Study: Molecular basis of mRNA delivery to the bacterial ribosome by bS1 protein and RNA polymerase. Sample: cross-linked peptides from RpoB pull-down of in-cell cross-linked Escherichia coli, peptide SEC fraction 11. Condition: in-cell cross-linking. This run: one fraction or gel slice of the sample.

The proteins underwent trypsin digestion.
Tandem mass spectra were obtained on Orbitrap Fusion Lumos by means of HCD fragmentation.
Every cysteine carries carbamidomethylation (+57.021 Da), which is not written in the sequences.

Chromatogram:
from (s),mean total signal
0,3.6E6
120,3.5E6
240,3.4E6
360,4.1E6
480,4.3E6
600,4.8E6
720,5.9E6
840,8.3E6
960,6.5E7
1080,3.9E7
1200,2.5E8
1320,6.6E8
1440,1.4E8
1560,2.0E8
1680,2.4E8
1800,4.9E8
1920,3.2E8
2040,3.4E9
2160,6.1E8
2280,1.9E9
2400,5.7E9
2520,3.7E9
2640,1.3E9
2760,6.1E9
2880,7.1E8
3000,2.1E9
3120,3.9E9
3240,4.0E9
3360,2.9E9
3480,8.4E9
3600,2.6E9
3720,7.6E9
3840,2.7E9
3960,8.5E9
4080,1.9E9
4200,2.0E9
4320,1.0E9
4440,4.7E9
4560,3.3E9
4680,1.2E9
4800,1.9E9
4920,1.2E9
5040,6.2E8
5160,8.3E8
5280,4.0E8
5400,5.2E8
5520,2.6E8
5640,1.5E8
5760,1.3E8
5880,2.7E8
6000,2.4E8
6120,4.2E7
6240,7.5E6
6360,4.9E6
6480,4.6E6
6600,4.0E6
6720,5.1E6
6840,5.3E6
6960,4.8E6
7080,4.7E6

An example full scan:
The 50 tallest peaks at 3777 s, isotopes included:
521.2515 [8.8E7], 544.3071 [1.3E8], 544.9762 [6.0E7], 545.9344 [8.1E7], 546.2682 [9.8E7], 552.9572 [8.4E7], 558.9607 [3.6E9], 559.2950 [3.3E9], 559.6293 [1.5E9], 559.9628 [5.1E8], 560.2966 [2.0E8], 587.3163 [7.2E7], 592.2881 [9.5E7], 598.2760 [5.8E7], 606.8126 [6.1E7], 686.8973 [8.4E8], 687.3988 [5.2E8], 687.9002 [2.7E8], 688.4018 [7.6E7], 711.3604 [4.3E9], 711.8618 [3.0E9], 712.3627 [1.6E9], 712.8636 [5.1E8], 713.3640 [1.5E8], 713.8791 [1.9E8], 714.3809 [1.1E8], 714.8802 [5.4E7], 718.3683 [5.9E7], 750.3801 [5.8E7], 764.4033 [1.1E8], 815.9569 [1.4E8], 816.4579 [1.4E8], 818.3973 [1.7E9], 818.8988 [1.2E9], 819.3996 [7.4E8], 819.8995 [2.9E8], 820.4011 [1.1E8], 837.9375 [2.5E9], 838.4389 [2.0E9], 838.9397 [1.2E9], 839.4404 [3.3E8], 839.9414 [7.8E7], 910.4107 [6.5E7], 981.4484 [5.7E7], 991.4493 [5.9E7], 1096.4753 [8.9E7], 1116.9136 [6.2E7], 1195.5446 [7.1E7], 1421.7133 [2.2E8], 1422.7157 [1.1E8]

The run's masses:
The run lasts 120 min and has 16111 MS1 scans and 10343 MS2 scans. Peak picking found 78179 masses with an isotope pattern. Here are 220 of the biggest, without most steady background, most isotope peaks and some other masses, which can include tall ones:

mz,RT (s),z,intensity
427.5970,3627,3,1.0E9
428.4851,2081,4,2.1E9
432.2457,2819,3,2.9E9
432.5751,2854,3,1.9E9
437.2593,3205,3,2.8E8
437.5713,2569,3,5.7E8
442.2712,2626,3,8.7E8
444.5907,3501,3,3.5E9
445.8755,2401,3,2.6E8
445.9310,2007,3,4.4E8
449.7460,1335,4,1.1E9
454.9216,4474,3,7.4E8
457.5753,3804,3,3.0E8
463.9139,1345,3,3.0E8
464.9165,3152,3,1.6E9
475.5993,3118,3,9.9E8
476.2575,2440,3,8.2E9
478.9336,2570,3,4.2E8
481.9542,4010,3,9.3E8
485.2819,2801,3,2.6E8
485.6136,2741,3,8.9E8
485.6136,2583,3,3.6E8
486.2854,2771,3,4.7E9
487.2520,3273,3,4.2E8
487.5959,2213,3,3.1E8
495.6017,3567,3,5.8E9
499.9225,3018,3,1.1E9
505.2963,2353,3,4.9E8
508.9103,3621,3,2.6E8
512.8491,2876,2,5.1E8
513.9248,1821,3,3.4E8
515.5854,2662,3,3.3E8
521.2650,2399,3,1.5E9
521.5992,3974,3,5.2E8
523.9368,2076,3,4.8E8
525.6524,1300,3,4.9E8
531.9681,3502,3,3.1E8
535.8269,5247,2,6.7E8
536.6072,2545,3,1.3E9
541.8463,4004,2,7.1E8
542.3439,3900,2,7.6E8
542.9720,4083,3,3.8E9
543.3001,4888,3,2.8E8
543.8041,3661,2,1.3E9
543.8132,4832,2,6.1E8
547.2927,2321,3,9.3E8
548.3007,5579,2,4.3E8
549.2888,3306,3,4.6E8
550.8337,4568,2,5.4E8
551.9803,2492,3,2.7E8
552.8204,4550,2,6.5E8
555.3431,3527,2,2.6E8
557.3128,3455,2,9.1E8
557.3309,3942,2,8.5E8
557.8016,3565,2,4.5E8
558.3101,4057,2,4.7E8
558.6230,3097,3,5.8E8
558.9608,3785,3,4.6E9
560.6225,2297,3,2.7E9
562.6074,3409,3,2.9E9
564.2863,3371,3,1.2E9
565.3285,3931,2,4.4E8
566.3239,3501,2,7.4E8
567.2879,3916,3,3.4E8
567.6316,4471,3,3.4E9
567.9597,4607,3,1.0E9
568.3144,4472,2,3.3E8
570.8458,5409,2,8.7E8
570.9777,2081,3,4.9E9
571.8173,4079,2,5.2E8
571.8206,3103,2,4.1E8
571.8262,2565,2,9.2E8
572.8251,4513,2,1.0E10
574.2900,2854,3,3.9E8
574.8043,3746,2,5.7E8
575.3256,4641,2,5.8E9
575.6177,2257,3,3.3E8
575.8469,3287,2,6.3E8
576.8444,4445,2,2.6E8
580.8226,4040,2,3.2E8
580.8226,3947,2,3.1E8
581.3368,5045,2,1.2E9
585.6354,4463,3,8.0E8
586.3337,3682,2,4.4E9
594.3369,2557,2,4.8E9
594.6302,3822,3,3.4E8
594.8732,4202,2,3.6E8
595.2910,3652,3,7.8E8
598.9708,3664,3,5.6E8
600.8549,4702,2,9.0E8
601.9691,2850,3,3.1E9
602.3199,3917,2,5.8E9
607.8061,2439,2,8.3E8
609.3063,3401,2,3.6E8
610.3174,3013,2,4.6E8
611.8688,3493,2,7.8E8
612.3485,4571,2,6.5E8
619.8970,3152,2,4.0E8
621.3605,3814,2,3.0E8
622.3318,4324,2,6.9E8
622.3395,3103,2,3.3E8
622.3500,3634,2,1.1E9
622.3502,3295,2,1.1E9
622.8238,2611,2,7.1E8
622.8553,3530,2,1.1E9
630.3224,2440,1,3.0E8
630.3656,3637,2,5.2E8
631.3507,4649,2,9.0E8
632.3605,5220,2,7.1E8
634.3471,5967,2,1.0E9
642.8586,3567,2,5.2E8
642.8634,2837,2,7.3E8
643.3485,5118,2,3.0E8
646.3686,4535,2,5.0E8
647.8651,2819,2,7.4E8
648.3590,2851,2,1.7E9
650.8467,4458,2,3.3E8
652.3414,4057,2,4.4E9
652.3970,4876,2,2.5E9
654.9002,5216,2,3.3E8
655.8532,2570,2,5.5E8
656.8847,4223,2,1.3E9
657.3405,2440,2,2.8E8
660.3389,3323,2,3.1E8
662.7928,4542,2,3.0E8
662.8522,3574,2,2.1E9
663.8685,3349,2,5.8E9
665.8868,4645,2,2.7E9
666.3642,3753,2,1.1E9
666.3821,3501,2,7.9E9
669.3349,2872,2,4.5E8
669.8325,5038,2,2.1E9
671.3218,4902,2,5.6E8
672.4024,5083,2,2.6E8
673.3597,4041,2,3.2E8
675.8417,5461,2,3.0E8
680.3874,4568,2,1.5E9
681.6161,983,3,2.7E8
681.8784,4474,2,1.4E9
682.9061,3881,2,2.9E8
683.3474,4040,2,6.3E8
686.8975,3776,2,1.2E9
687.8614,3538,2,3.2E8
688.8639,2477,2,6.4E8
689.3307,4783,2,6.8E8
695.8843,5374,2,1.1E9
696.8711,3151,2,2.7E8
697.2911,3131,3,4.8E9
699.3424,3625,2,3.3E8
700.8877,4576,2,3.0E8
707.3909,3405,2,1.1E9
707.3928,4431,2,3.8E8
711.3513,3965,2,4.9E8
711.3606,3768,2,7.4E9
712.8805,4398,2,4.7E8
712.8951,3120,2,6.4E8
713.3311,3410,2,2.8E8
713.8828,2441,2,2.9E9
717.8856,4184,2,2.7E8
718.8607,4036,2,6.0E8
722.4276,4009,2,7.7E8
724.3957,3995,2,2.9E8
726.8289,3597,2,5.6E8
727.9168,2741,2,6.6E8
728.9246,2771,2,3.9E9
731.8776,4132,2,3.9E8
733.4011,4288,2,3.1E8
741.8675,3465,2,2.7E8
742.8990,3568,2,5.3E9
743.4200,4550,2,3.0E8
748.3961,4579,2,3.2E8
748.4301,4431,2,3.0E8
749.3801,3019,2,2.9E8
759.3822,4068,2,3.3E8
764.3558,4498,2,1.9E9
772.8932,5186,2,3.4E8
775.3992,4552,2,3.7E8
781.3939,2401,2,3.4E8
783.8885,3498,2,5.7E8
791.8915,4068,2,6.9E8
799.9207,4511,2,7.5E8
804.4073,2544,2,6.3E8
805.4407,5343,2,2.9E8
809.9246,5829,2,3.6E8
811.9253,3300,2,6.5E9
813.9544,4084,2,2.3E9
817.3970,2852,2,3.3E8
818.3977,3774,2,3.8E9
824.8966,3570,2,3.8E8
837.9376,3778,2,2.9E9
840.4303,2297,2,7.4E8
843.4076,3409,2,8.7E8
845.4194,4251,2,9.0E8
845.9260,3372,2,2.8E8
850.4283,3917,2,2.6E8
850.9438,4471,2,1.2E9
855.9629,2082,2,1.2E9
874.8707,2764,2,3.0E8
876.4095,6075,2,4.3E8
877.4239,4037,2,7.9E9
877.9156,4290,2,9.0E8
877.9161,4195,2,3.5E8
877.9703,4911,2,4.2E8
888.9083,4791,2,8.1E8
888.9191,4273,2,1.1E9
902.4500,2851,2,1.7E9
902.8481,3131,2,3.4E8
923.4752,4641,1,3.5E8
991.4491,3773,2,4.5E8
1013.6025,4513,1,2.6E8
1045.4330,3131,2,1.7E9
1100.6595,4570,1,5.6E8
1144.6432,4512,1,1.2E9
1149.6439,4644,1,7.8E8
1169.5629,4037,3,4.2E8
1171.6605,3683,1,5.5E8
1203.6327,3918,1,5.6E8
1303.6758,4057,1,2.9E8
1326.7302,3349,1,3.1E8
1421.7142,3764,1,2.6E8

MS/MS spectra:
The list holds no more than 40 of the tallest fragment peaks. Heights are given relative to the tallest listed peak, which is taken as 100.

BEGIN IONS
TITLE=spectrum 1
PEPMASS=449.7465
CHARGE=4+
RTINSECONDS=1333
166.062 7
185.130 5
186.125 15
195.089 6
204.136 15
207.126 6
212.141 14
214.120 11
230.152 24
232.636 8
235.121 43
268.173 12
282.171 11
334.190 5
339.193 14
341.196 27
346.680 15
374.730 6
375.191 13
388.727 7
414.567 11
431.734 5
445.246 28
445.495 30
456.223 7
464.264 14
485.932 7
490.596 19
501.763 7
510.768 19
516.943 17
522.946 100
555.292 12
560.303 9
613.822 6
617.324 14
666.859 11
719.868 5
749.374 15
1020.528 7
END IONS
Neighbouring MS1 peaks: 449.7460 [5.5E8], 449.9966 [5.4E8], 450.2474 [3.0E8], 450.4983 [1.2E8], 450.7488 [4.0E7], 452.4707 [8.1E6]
Assigned peaks: [(204.14, "y2+ +GK"), (341.20, "y3+ +H"), (456.22, "y4+ +D"), (555.29, "y5+ +V"), (346.68, "y6++ +H"), (749.37, "y7+ +G"), (375.19, "y7++"), (431.73, "y8++ +I"), (1020.53, "y10+ +GT"), (510.77, "y10++"), (560.30, "y11++ +V"), (617.32, "y12++ +N"), (666.86, "y13++ +V"), (490.60, "y14+++ +H"), (522.95, "y15+++ +P"), (230.15, "b2+ +TK"), (464.26, "b4+ +PH"), (232.64, "b4++"), (282.17, "b5++ +V"), (339.19, "b6++ +N"), (388.73, "b7++ +V"), (414.57, "b12+++"), (485.93, "b14+++ +VD"), (186.13, "y2-H2O+"), (501.76, "y10-H2O++"), (212.14, "b2-H2O+"), (445.25, "p-H2O++++"), (445.50, "p-NH3++++"), (195.09, "internal GH"), (207.13, "internal PH-CO"), (214.12, "internal VN"), (235.12, "internal PH"), (334.19, "internal PHV")]
Peptide: TKPHVNVGTIGHVDHGK
ID confidence: 99%
Close rivals: n/a
From: Elongation factor Tu (tufA, P0A6N3)

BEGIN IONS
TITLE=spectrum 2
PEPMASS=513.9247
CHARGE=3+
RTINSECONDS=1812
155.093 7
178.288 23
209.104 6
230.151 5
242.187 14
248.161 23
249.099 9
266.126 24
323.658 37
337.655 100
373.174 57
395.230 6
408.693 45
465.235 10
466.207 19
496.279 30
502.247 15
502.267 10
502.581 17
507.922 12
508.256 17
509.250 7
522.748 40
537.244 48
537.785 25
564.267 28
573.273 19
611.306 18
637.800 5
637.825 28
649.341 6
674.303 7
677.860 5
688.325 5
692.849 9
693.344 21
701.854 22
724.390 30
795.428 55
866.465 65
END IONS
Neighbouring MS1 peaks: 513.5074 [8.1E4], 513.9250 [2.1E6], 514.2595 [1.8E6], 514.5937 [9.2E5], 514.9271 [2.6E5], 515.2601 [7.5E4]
Assigned peaks: [(248.16, "y2+ +TK"), (395.23, "y3+ +F"), (496.28, "y4+ +T"), (611.31, "y5+ +D"), (724.39, "y6+ +I"), (795.43, "y7+ +A"), (866.47, "y8+ +A"), (502.27, "y9++ +H"), (537.79, "y10++ +A"), (637.83, "y12++ +AE"), (701.85, "y13++ +Q"), (266.13, "b2+ +HQ"), (466.21, "b4+ +AE"), (537.24, "b5+ +A"), (674.30, "b6+ +H"), (337.66, "b6++"), (373.17, "b7++ +A"), (408.69, "b8++ +A"), (465.24, "b9++ +I"), (522.75, "b10++ +D"), (573.27, "b11++ +T"), (230.15, "y2-H2O+"), (692.85, "y13-H2O++"), (693.34, "y13-NH3++"), (249.10, "b2-NH3+"), (564.27, "b11-H2O++"), (637.80, "b12-H2O++"), (688.33, "b13-H2O++"), (509.25, "a5+"), (507.92, "p-H2O+++"), (209.10, "internal AH"), (508.26, "p-H2O+++ M+1")]
Peptide: HQAEAHAAIDTFTK
ID confidence: 99%
Close rivals: n/a
From: Transcription termination/antitermination protein NusA (nusA, P0AFF8)

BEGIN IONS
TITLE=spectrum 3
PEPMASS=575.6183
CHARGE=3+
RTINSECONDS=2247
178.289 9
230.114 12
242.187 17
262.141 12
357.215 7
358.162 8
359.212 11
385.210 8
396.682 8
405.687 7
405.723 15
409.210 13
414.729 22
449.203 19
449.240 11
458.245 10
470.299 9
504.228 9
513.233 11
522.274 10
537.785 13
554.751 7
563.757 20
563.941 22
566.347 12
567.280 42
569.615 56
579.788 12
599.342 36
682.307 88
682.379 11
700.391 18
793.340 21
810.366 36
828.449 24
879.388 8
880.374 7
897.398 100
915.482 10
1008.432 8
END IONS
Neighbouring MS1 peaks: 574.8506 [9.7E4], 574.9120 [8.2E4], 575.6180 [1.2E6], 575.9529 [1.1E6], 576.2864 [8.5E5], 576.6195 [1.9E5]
Assigned peaks: [(262.14, "y2+ +DK"), (409.21, "y3+ +F"), (567.28, "y5+ +GT"), (682.31, "y6+ +D"), (810.37, "y7+ +Q"), (405.69, "y7++"), (897.40, "y8+ +S"), (449.20, "y8++"), (513.23, "y9++ +Q"), (563.76, "y10++ +T"), (242.19, "b2+ +LK"), (357.22, "b3+ +D"), (470.30, "b4+ +L"), (599.34, "b5+ +E"), (700.39, "b6+ +T"), (828.45, "b7+ +Q"), (414.73, "b7++"), (915.48, "b8+ +S"), (458.25, "b8++"), (522.27, "b9++ +Q"), (579.79, "b10++ +D"), (793.34, "y7-NH3+"), (396.68, "y7-H2O++"), (879.39, "y8-H2O+"), (880.37, "y8-NH3+"), (1008.43, "y9-NH3+"), (504.23, "y9-H2O++"), (554.75, "y10-H2O++"), (682.38, "b6-H2O+"), (405.72, "b7-H2O++"), (449.24, "b8-H2O++"), (569.62, "p-H2O+++"), (230.11, "internal TQ"), (358.16, "internal DLE")]
Peptide: LKDLETQSQDGTFDK
ID confidence: 99%
Close rivals: n/a
From: Small ribosomal subunit protein uS2 (rpsB, P0A7V2)

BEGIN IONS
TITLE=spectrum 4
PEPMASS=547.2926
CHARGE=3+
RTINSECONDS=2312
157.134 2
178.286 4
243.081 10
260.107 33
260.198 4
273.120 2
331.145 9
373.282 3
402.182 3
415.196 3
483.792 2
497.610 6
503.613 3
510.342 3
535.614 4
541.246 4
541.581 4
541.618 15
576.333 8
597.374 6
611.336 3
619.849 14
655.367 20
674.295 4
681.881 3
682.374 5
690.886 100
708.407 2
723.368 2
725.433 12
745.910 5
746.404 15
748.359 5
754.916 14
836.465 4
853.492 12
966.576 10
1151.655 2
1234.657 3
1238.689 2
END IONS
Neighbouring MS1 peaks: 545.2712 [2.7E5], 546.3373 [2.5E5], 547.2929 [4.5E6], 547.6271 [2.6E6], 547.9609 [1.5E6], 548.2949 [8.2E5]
Assigned peaks: [(260.20, "y2+ +LK"), (373.28, "y3+ +L"), (510.34, "y4+ +H"), (597.37, "y5+ +S"), (725.43, "y6+ +Q"), (853.49, "y7+ +Q"), (966.58, "y8+ +L"), (483.79, "y8++"), (1151.66, "y10+ +GQ"), (576.33, "y10++"), (1238.69, "y11+ +S"), (619.85, "y11++"), (655.37, "y12++ +A"), (690.89, "y13++ +A"), (754.92, "y14++ +Q"), (503.61, "y14+++"), (260.11, "b2+ +MQ"), (331.15, "b3+ +A"), (402.18, "b4+ +A"), (674.30, "b7+ +SGQ"), (708.41, "y6-NH3+"), (836.47, "y7-NH3+"), (611.34, "y11-NH3++"), (681.88, "y13-H2O++"), (682.37, "y13-NH3++"), (745.91, "y14-H2O++"), (746.40, "y14-NH3++"), (243.08, "b2-NH3+"), (541.62, "p-NH3+++"), (273.12, "internal SGQ")]
Peptide: MQAASGQLQQSHLLK
ID confidence: 99%
Close rivals: n/a
From: Large ribosomal subunit protein uL29 (rpmC, P0A7M8)

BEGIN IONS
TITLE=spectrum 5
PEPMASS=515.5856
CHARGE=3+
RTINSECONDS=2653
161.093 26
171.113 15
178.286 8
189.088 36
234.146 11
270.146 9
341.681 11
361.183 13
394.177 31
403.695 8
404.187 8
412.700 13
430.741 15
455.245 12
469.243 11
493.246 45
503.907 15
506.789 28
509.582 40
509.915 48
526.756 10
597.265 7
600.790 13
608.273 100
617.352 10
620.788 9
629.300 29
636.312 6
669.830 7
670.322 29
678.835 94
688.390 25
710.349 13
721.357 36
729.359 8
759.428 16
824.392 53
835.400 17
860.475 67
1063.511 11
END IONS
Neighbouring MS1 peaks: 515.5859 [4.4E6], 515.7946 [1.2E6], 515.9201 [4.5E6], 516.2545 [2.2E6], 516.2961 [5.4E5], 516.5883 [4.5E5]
Assigned peaks: [(234.15, "y2+ +SK"), (394.18, "y3+ +C"), (493.25, "y4+ +V"), (608.27, "y5+ +D"), (721.36, "y6+ +L"), (361.18, "y6++"), (835.40, "y7+ +N"), (1063.51, "y9+ +DL"), (600.79, "y10++ +H"), (629.30, "y11++ +G"), (678.84, "y12++ +V"), (729.36, "y13++ +T"), (189.09, "b2+ +ST"), (597.27, "b6+"), (710.35, "b7+ +L"), (824.39, "b8+ +N"), (412.70, "b8++"), (469.24, "b9++ +L"), (526.76, "b10++ +D"), (620.79, "y11-NH3++"), (669.83, "y12-H2O++"), (670.32, "y12-NH3++"), (270.15, "b3-H2O+"), (403.70, "b8-H2O++"), (404.19, "b8-NH3++"), (161.09, "a2+"), (509.58, "p-H2O+++"), (509.92, "p-NH3+++")]
Peptide: STVGHDLNLDVCSK
ID confidence: 99%
Close rivals: n/a
From: Large ribosomal subunit protein bL31 (rpmE, P0A7N0)

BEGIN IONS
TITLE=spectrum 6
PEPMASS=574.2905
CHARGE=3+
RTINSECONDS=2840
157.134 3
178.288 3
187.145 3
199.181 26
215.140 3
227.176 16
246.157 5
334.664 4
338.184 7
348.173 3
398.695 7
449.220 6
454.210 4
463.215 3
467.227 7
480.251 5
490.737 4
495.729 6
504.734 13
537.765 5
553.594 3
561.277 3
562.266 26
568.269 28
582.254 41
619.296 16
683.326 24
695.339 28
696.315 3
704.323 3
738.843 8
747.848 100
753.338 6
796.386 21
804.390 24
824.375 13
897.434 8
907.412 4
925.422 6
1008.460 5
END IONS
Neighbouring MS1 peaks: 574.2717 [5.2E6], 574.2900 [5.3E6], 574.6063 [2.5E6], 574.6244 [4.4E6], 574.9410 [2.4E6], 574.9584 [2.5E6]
Assigned peaks: [(246.16, "y2+ +AR"), (704.32, "y6+"), (480.25, "y8++ +RV"), (537.77, "y9++ +D"), (619.30, "y10++ +Y"), (683.33, "y11++ +Q"), (747.85, "y12++ +E"), (804.39, "y13++ +L"), (227.18, "b2+ +LL"), (738.84, "y12-H2O++"), (199.18, "a2+")]
Peptide: LLEQYDRVEAEEAR
ID confidence: 99%
Close rivals: n/a
From: RNA polymerase sigma factor RpoD (rpoD, P00579)

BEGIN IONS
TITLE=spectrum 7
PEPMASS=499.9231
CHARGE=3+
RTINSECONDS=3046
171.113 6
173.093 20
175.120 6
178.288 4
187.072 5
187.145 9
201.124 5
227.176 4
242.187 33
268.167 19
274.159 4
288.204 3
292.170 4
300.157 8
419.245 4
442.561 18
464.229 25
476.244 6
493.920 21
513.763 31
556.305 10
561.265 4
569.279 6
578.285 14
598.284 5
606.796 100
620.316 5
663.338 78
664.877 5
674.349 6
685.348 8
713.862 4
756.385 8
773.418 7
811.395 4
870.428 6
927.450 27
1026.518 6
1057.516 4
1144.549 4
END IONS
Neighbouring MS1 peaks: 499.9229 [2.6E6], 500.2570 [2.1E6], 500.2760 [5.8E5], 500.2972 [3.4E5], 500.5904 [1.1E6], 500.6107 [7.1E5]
Assigned peaks: [(175.12, "y1+ +R"), (288.20, "y2+ +L"), (419.25, "y3+ +M"), (556.31, "y4+ +H"), (685.35, "y5+ +E"), (756.39, "y6+ +A"), (870.43, "y7+ +N"), (927.45, "y8+ +G"), (464.23, "y8++"), (1026.52, "y9+ +V"), (513.76, "y9++"), (578.29, "y10++ +E"), (606.80, "y11++ +G"), (663.34, "y12++ +L"), (442.56, "y12+++"), (713.86, "y13++ +T"), (476.24, "y13+++"), (173.09, "b2+ +AT"), (569.28, "y10-H2O++"), (598.28, "y11-NH3++"), (268.17, "b3-H2O+"), (493.92, "p-H2O+++"), (171.11, "internal LG"), (187.07, "internal GE"), (300.16, "internal LGE")]
Peptide: ATLGEVGNAEHMLR
ID confidence: 99%
Close rivals: n/a
From: Large ribosomal subunit protein uL2 (rplB, P60424)

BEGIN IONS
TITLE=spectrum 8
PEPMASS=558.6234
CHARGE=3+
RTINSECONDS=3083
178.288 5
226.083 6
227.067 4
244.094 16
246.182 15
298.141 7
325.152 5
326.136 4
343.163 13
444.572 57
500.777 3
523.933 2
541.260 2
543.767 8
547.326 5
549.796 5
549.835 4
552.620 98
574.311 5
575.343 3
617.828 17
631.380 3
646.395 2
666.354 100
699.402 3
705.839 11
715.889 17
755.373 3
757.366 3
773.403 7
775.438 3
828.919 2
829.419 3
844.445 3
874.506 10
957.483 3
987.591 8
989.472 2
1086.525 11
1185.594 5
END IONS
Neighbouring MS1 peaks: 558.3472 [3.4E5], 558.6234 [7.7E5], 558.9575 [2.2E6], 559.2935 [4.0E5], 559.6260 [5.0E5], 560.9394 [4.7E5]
Assigned peaks: [(246.18, "y2+ +VK"), (575.34, "y5+ +TVE"), (844.45, "y8+ +PGD"), (500.78, "y9++ +R"), (574.31, "y10++ +F"), (617.83, "y11++ +S"), (666.35, "y12++ +P"), (444.57, "y12+++"), (715.89, "y13++ +V"), (773.40, "y14++ +D"), (244.09, "b2+ +QD"), (343.16, "b3+ +V"), (226.08, "b2-H2O+"), (227.07, "b2-NH3+"), (325.15, "b3-H2O+"), (326.14, "b3-NH3+"), (541.26, "b10-H2O++"), (705.84, "b13-H2O++"), (755.37, "b14-H2O++"), (552.62, "p-H2O+++")]
Peptide: QDVPSFRPGDTVEVK
ID confidence: 99%
Close rivals: n/a
From: Large ribosomal subunit protein bL19 (rplS, P0A7K8)

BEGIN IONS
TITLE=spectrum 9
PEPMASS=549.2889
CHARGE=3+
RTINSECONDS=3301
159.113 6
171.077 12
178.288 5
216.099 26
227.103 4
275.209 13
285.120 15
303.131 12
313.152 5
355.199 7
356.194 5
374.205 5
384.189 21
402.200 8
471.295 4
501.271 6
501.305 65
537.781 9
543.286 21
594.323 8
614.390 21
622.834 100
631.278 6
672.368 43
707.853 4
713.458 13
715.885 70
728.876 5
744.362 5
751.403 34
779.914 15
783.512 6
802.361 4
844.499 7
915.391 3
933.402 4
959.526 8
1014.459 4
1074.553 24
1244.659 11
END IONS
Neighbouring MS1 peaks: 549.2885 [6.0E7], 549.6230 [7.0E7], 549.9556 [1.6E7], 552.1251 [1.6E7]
Assigned peaks: [(275.21, "y2+ +KK"), (501.31, "y4+ +PE"), (614.39, "y5+ +I"), (713.46, "y6+ +V"), (844.50, "y7+ +M"), (959.53, "y8+ +D"), (1074.55, "y9+ +D"), (537.78, "y9++"), (594.32, "y10++ +I"), (1244.66, "y11+ +G"), (622.83, "y11++"), (672.37, "y12++ +V"), (715.89, "y13++ +S"), (751.40, "y14++ +A"), (501.27, "y14+++"), (779.91, "y15++ +G"), (216.10, "b3+ +SGA"), (303.13, "b4+ +S"), (402.20, "b5+ +V"), (802.36, "b9+"), (933.40, "b10+ +M"), (285.12, "b4-H2O+"), (384.19, "b5-H2O+"), (915.39, "b10-H2O+"), (1014.46, "b11-H2O+"), (374.21, "a5+"), (543.29, "p-H2O+++"), (227.10, "internal PE"), (355.20, "internal PEK")]
Peptide: SGASVGIDDMVIPEKK
ID confidence: 99%
Close rivals: n/a
From: DNA-directed RNA polymerase subunit beta' (rpoC, P0A8T8)

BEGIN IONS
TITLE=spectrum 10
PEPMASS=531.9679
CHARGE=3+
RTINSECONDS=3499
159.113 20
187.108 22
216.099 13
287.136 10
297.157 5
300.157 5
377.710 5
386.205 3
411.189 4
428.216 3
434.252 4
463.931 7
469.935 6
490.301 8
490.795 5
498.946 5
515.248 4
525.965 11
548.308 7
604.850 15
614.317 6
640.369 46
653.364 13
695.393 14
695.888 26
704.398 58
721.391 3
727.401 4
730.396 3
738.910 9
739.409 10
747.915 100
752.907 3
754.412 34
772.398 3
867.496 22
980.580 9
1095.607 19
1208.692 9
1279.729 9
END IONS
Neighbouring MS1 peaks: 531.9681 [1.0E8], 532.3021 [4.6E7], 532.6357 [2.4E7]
Assigned peaks: [(490.30, "y4+"), (653.36, "y5+ +Y"), (754.41, "y6+ +T"), (377.71, "y6++"), (867.50, "y7+ +L"), (434.25, "y7++"), (980.58, "y8+ +I"), (490.80, "y8++"), (1095.61, "y9+ +D"), (548.31, "y9++"), (1208.69, "y10+ +L"), (604.85, "y10++"), (1279.73, "y11+ +A"), (640.37, "y11++"), (704.40, "y12++ +Q"), (469.94, "y12+++"), (747.92, "y13++ +S"), (498.95, "y13+++"), (187.11, "b2+ +VS"), (386.21, "b4+ +QA"), (614.32, "b6+ +LD"), (727.40, "b7+ +I"), (695.39, "y12-H2O++"), (695.89, "y12-NH3++"), (738.91, "y13-H2O++"), (297.16, "b3-H2O+"), (159.11, "a2+"), (525.97, "p-H2O+++"), (216.10, "internal SQ"), (287.14, "internal SQA"), (300.16, "internal ALD"), (428.22, "internal QALD"), (739.41, "y13-H2O++ M+1")]
Peptide: VSQALDILTYTNKK
ID confidence: 99%
Close rivals: n/a
From: Large ribosomal subunit protein uL22 (rplV, P61177)

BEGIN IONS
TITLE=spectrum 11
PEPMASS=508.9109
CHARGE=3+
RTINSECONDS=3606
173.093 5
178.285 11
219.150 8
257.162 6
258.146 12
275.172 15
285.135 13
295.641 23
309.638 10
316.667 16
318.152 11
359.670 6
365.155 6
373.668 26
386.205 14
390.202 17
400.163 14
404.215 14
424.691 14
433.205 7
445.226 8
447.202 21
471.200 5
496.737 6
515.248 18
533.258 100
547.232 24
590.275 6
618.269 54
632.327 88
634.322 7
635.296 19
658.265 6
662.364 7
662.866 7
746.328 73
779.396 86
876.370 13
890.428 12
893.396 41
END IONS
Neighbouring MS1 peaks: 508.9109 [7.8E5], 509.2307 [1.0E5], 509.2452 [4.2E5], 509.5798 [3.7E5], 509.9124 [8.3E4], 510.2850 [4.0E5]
Assigned peaks: [(275.17, "y2+ +QK"), (404.22, "y3+ +E"), (533.26, "y4+ +E"), (632.33, "y5+ +V"), (316.67, "y5++"), (779.40, "y6+ +F"), (390.20, "y6++"), (285.14, "b2+ +FH"), (400.16, "b3+ +D"), (547.23, "b4+ +F"), (618.27, "b5+ +A"), (309.64, "b5++"), (746.33, "b6+ +Q"), (373.67, "b6++"), (893.40, "b7+ +F"), (447.20, "b7++"), (496.74, "b8++ +V"), (257.16, "y2-H2O+"), (258.15, "y2-NH3+"), (386.21, "y3-H2O+"), (515.25, "y4-H2O+"), (890.43, "y7-NH3+"), (445.23, "y7-H2O++"), (365.16, "b6-NH3++"), (876.37, "b7-NH3+"), (590.28, "a5+"), (471.20, "internal HDFA")]
Peptide: FHDFAQFVEEQK
ID confidence: 99%
Close rivals: n/a
From: RNA polymerase-associated protein RapA (rapA, P60241)

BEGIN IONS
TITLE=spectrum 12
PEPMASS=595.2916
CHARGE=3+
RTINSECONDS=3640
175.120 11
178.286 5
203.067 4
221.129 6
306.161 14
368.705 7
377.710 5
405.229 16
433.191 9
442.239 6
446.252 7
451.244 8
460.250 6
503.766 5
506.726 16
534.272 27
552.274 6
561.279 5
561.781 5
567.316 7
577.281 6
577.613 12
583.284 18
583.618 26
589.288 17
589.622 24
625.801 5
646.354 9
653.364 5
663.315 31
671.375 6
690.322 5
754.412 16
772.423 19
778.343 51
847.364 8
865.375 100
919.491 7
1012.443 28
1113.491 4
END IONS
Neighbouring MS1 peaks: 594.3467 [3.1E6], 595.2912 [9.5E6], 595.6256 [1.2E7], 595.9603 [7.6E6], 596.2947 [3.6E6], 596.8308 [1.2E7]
Assigned peaks: [(175.12, "y1+ +R"), (306.16, "y2+ +M"), (405.23, "y3+ +V"), (534.27, "y4+ +E"), (663.32, "y5+ +E"), (778.34, "y6+ +D"), (865.38, "y7+ +S"), (433.19, "y7++"), (1012.44, "y8+ +F"), (506.73, "y8++"), (1113.49, "y9+ +T"), (671.38, "b6+"), (772.42, "b7+ +T"), (919.49, "b8+ +F"), (460.25, "b8++"), (503.77, "b9++ +S"), (561.28, "b10++ +D"), (625.80, "b11++ +E"), (690.32, "b12++ +E"), (847.36, "y7-H2O+"), (567.32, "b5-NH3+"), (653.36, "b6-H2O+"), (754.41, "b7-H2O+"), (377.71, "b7-H2O++"), (451.24, "b8-H2O++"), (552.27, "b10-H2O++"), (589.29, "p-H2O+++"), (203.07, "internal SD"), (561.78, "b10++ M+1"), (589.62, "p-H2O+++ M+1")]
Peptide: QKVDLSTFSDEEVMR
ID confidence: 99%
Close rivals: n/a
From: DNA-directed RNA polymerase subunit beta (rpoB, P0A8V4)

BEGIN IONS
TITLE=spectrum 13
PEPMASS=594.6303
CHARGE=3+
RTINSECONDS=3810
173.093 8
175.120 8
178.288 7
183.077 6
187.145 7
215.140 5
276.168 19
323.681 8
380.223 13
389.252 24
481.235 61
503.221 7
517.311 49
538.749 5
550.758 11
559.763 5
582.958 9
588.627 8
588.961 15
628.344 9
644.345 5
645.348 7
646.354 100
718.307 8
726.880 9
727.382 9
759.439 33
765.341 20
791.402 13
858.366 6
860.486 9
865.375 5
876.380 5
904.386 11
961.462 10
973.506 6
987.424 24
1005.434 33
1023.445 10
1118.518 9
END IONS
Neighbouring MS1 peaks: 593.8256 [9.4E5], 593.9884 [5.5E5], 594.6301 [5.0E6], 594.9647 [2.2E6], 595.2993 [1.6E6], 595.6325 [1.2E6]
Assigned peaks: [(175.12, "y1+ +R"), (276.17, "y2+ +T"), (389.25, "y3+ +I"), (517.31, "y4+ +Q"), (646.35, "y5+ +E"), (323.68, "y5++"), (759.44, "y6+ +I"), (380.22, "y6++"), (860.49, "y7+ +T"), (645.35, "y10++ +KDW"), (726.88, "y11++ +Y"), (791.40, "y12++ +E"), (1023.45, "b8+"), (628.34, "y5-H2O+"), (183.08, "b2-H2O+"), (718.31, "b6-H2O+"), (904.39, "b7-H2O+"), (1005.43, "b8-H2O+"), (503.22, "b8-H2O++"), (1118.52, "b9-H2O+"), (559.76, "b9-H2O++"), (173.09, "a2+"), (588.63, "p-H2O+++"), (187.15, "internal TI-CO"), (215.14, "internal TI"), (588.96, "p-H2O+++ M+1"), (727.38, "y11++ M+1")]
Peptide: EAEYKDWTIEQITR
ID confidence: 99%
Close rivals: n/a
From: Tryptophanase (tnaA, Q8XB34)

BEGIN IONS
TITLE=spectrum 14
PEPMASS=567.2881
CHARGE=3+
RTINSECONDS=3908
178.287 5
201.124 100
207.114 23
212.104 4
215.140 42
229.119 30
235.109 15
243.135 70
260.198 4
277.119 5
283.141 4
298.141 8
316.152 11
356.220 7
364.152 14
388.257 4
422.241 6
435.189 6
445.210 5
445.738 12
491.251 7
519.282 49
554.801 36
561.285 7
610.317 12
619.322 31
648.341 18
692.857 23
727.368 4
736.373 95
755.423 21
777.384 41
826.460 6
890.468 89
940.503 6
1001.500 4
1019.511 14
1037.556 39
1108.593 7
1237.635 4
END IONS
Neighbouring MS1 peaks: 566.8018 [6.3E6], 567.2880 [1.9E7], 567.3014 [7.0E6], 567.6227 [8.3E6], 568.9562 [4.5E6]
Assigned peaks: [(422.24, "y3+ +FQK"), (755.42, "y6+ +PHV"), (826.46, "y7+ +A"), (940.50, "y8+ +N"), (1037.56, "y9+ +P"), (519.28, "y9++"), (1108.59, "y10+ +A"), (554.80, "y10++"), (1237.64, "y11+ +E"), (619.32, "y11++"), (692.86, "y12++ +F"), (736.37, "y13++ +S"), (491.25, "y13+++"), (229.12, "b2+ +DI"), (316.15, "b3+ +S"), (610.32, "y11-H2O++"), (727.37, "y13-H2O++"), (298.14, "b3-H2O+"), (445.21, "b4-H2O+"), (201.12, "a2+"), (561.29, "p-H2O+++"), (207.11, "internal SF-CO"), (212.10, "internal PN"), (235.11, "internal SF"), (277.12, "internal FE"), (283.14, "internal APN"), (364.15, "internal SFE"), (435.19, "internal SFEA")]
Peptide: DISFEAPNAPHVFQK
ID confidence: 99%
Close rivals: n/a
From: Protein-export protein SecB (secB, P0AG88)

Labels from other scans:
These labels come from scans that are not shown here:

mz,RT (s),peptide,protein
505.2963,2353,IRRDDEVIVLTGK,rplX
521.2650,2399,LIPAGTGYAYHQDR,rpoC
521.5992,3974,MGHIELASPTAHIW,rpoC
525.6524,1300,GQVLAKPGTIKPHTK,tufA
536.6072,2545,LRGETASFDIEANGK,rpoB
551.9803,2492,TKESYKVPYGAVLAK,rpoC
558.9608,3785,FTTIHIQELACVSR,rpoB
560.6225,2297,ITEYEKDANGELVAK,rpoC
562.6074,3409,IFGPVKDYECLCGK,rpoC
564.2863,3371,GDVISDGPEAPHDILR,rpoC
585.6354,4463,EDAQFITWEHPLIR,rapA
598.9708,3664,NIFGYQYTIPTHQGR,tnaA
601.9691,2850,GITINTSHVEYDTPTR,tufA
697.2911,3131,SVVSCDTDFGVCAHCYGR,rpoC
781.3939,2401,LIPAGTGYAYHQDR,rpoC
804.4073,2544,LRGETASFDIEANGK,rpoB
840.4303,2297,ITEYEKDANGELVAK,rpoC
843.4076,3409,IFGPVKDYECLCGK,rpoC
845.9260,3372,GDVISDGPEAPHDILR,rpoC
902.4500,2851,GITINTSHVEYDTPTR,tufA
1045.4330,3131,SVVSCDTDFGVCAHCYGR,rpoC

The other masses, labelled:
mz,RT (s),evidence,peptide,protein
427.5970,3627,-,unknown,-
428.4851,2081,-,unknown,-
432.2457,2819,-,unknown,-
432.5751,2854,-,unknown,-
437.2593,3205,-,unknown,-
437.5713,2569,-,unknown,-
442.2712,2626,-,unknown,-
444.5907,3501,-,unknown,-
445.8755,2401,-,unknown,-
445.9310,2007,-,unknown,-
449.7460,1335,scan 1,TKPHVNVGTIGHVDHGK,tufA
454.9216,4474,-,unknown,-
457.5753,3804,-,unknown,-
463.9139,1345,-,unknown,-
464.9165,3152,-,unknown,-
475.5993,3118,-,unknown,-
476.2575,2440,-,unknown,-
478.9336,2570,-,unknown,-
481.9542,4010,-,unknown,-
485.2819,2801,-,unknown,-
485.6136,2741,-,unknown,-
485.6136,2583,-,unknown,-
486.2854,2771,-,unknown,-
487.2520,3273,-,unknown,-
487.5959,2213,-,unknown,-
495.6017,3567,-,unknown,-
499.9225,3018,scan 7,ATLGEVGNAEHMLR,rplB
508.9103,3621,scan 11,FHDFAQFVEEQK,rapA
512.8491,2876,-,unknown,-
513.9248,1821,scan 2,HQAEAHAAIDTFTK,nusA
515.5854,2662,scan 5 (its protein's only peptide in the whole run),STVGHDLNLDVCSK,rpmE (rests on one peptide)
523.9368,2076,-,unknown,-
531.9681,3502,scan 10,VSQALDILTYTNKK,rplV
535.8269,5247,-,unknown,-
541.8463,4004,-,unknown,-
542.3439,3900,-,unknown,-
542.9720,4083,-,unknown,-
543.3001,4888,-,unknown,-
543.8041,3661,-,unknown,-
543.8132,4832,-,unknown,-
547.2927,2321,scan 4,MQAASGQLQQSHLLK,rpmC
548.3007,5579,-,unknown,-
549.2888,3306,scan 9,SGASVGIDDMVIPEKK,rpoC
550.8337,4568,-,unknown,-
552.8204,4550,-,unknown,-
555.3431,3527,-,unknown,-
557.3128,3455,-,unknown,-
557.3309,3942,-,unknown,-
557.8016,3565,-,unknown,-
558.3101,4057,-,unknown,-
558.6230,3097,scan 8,QDVPSFRPGDTVEVK,rplS
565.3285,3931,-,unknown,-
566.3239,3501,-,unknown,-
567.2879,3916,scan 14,DISFEAPNAPHVFQK,secB
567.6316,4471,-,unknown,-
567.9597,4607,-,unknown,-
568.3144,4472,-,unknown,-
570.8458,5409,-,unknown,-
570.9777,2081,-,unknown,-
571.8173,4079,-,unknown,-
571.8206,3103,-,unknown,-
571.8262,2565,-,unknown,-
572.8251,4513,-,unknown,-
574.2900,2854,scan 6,LLEQYDRVEAEEAR,rpoD
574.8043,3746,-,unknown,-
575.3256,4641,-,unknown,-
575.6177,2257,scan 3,LKDLETQSQDGTFDK,rpsB
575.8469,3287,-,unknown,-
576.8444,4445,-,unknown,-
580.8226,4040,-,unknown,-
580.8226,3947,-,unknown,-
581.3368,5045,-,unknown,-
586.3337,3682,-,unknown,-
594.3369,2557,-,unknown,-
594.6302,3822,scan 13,EAEYKDWTIEQITR,tnaA
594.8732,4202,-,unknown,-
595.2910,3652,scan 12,QKVDLSTFSDEEVMR,rpoB
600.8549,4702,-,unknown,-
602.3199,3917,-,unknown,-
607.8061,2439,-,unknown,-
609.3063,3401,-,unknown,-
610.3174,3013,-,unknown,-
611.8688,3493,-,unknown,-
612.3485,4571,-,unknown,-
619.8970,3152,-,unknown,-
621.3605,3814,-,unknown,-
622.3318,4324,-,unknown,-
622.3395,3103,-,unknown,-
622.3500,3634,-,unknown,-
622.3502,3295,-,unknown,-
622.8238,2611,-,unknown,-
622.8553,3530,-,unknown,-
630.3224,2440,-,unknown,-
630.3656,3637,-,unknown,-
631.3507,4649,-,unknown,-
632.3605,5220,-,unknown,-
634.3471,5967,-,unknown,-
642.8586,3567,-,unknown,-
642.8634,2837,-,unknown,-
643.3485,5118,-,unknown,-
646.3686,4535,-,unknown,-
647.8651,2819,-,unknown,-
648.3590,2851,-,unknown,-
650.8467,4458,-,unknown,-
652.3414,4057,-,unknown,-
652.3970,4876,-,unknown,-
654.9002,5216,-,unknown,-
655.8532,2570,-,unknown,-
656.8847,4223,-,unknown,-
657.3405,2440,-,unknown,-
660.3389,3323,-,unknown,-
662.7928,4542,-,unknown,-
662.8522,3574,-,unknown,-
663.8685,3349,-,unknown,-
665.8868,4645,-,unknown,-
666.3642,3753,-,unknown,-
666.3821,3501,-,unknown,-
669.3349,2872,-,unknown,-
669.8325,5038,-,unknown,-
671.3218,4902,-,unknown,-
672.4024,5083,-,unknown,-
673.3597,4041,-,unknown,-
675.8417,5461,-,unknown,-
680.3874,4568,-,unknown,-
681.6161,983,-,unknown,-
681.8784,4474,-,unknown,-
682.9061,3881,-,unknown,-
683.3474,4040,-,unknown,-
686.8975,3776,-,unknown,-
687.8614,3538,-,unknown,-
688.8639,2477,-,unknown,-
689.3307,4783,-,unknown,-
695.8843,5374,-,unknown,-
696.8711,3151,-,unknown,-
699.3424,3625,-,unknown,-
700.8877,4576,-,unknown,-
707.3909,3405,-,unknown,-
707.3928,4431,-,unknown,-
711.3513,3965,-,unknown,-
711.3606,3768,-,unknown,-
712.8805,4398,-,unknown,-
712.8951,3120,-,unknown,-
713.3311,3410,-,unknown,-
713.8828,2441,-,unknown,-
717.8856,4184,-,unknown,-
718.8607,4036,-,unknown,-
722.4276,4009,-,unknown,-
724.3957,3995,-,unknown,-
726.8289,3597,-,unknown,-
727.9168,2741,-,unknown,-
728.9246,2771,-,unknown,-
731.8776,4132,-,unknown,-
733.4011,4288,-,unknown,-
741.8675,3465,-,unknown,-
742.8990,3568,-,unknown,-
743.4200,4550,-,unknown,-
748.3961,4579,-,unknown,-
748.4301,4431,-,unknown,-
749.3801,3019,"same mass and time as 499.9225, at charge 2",ATLGEVGNAEHMLR,rplB
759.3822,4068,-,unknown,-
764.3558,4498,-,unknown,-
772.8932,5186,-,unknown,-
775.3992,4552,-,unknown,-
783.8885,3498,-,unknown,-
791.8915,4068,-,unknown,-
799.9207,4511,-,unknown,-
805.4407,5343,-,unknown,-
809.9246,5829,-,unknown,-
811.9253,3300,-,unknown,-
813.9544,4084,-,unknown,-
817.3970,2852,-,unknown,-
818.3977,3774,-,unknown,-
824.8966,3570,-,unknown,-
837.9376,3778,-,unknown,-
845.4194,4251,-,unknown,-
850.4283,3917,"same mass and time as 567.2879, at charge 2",DISFEAPNAPHVFQK,secB
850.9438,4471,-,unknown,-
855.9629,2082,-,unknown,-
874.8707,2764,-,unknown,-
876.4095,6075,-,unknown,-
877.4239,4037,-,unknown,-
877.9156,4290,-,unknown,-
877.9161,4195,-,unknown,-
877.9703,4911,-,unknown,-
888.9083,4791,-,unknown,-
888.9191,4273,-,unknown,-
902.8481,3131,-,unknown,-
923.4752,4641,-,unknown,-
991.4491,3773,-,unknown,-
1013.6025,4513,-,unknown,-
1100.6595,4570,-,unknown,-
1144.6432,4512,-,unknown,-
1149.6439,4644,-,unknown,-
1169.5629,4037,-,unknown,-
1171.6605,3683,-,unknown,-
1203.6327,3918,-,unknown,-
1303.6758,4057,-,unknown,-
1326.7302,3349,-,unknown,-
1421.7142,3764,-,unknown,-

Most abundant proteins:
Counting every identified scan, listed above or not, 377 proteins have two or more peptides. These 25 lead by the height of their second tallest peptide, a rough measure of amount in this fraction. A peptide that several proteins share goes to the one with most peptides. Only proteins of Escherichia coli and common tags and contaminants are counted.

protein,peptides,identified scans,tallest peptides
"DNA-directed RNA polymerase subunit beta' (rpoC, P0A8T8)",61,290,4.8E9 2.9E9 2.7E9
"DNA-directed RNA polymerase subunit beta (rpoB, P0A8V4)",58,205,4.6E9 1.3E9 7.8E8
"Elongation factor Tu (tufA, P0A6N3)",19,61,3.1E9 1.1E9 4.9E8
"Tryptophanase (tnaA, Q8XB34)",12,21,5.6E8 3.4E8 5.2E7
"RNA polymerase-associated protein RapA (rapA, P60241)",24,52,8.0E8 2.6E8 4.7E7
"Small ribosomal subunit protein uS2 (rpsB, P0A7V2)",5,11,3.3E8 2.2E8 2.8E6
"Large ribosomal subunit protein bL19 (rplS, P0A7K8)",3,7,5.8E8 1.7E8 4.9E6
"Large ribosomal subunit protein uL2 (rplB, P60424)",8,59,1.1E9 1.6E8 5.3E7
"RNA polymerase-binding transcription factor DksA (dksA, P0ABS3)",5,13,2.1E8 1.6E8 3.1E7
"Transcription termination factor Rho (rho, P0AG32)",7,12,1.5E8 1.4E8 9.6E7
"Small ribosomal subunit protein bS16 (rpsP, P0A7T5)",3,5,9.1E7 8.8E7 6.3E7
"Lon protease (lon, P0A9M0)",7,8,1.3E8 8.5E7 6.5E6
"Glycerol kinase (glpK, P0A6F4)",7,19,7.9E7 6.7E7 3.4E7
"Chaperone protein ClpB (clpB, P63285)",12,17,7.7E7 6.5E7 3.9E7
"Formate acetyltransferase 1 (pflB, P09373)",15,36,7.7E7 6.3E7 4.0E7
"Alkyl hydroperoxide reductase C (ahpC, P0AE10)",5,15,1.6E8 6.0E7 1.0E7
"Elongation factor G (fusA, P0A6N0)",8,9,2.2E8 4.7E7 7.1E6
"Glutamate decarboxylase beta (gadB, P69911) (or a close relative)",7,12,7.7E7 3.9E7 1.5E6
"Isocitrate lyase (aceA, P0A9G6)",6,8,7.3E7 3.9E7 1.2E7
"DNA protection during starvation protein (dps, P0ABT3)",6,14,3.0E8 3.8E7 3.0E7
"DNA-directed RNA polymerase subunit alpha (rpoA, P0A7Z6)",12,25,2.2E8 3.5E7 2.2E7
"Chaperone protein HtpG (htpG, P0A6Z5)",11,17,5.2E7 3.5E7 2.7E7
"Histidine--tRNA ligase (hisS, P60908)",5,6,3.5E7 3.4E7 2.2E7
"Transcription elongation factor GreA (greA, P0A6W7)",3,8,4.8E7 2.9E7 7.3E5
"Peptidyl-prolyl cis-trans isomerase B (ppiB, P23869)",2,14,3.2E7 2.8E7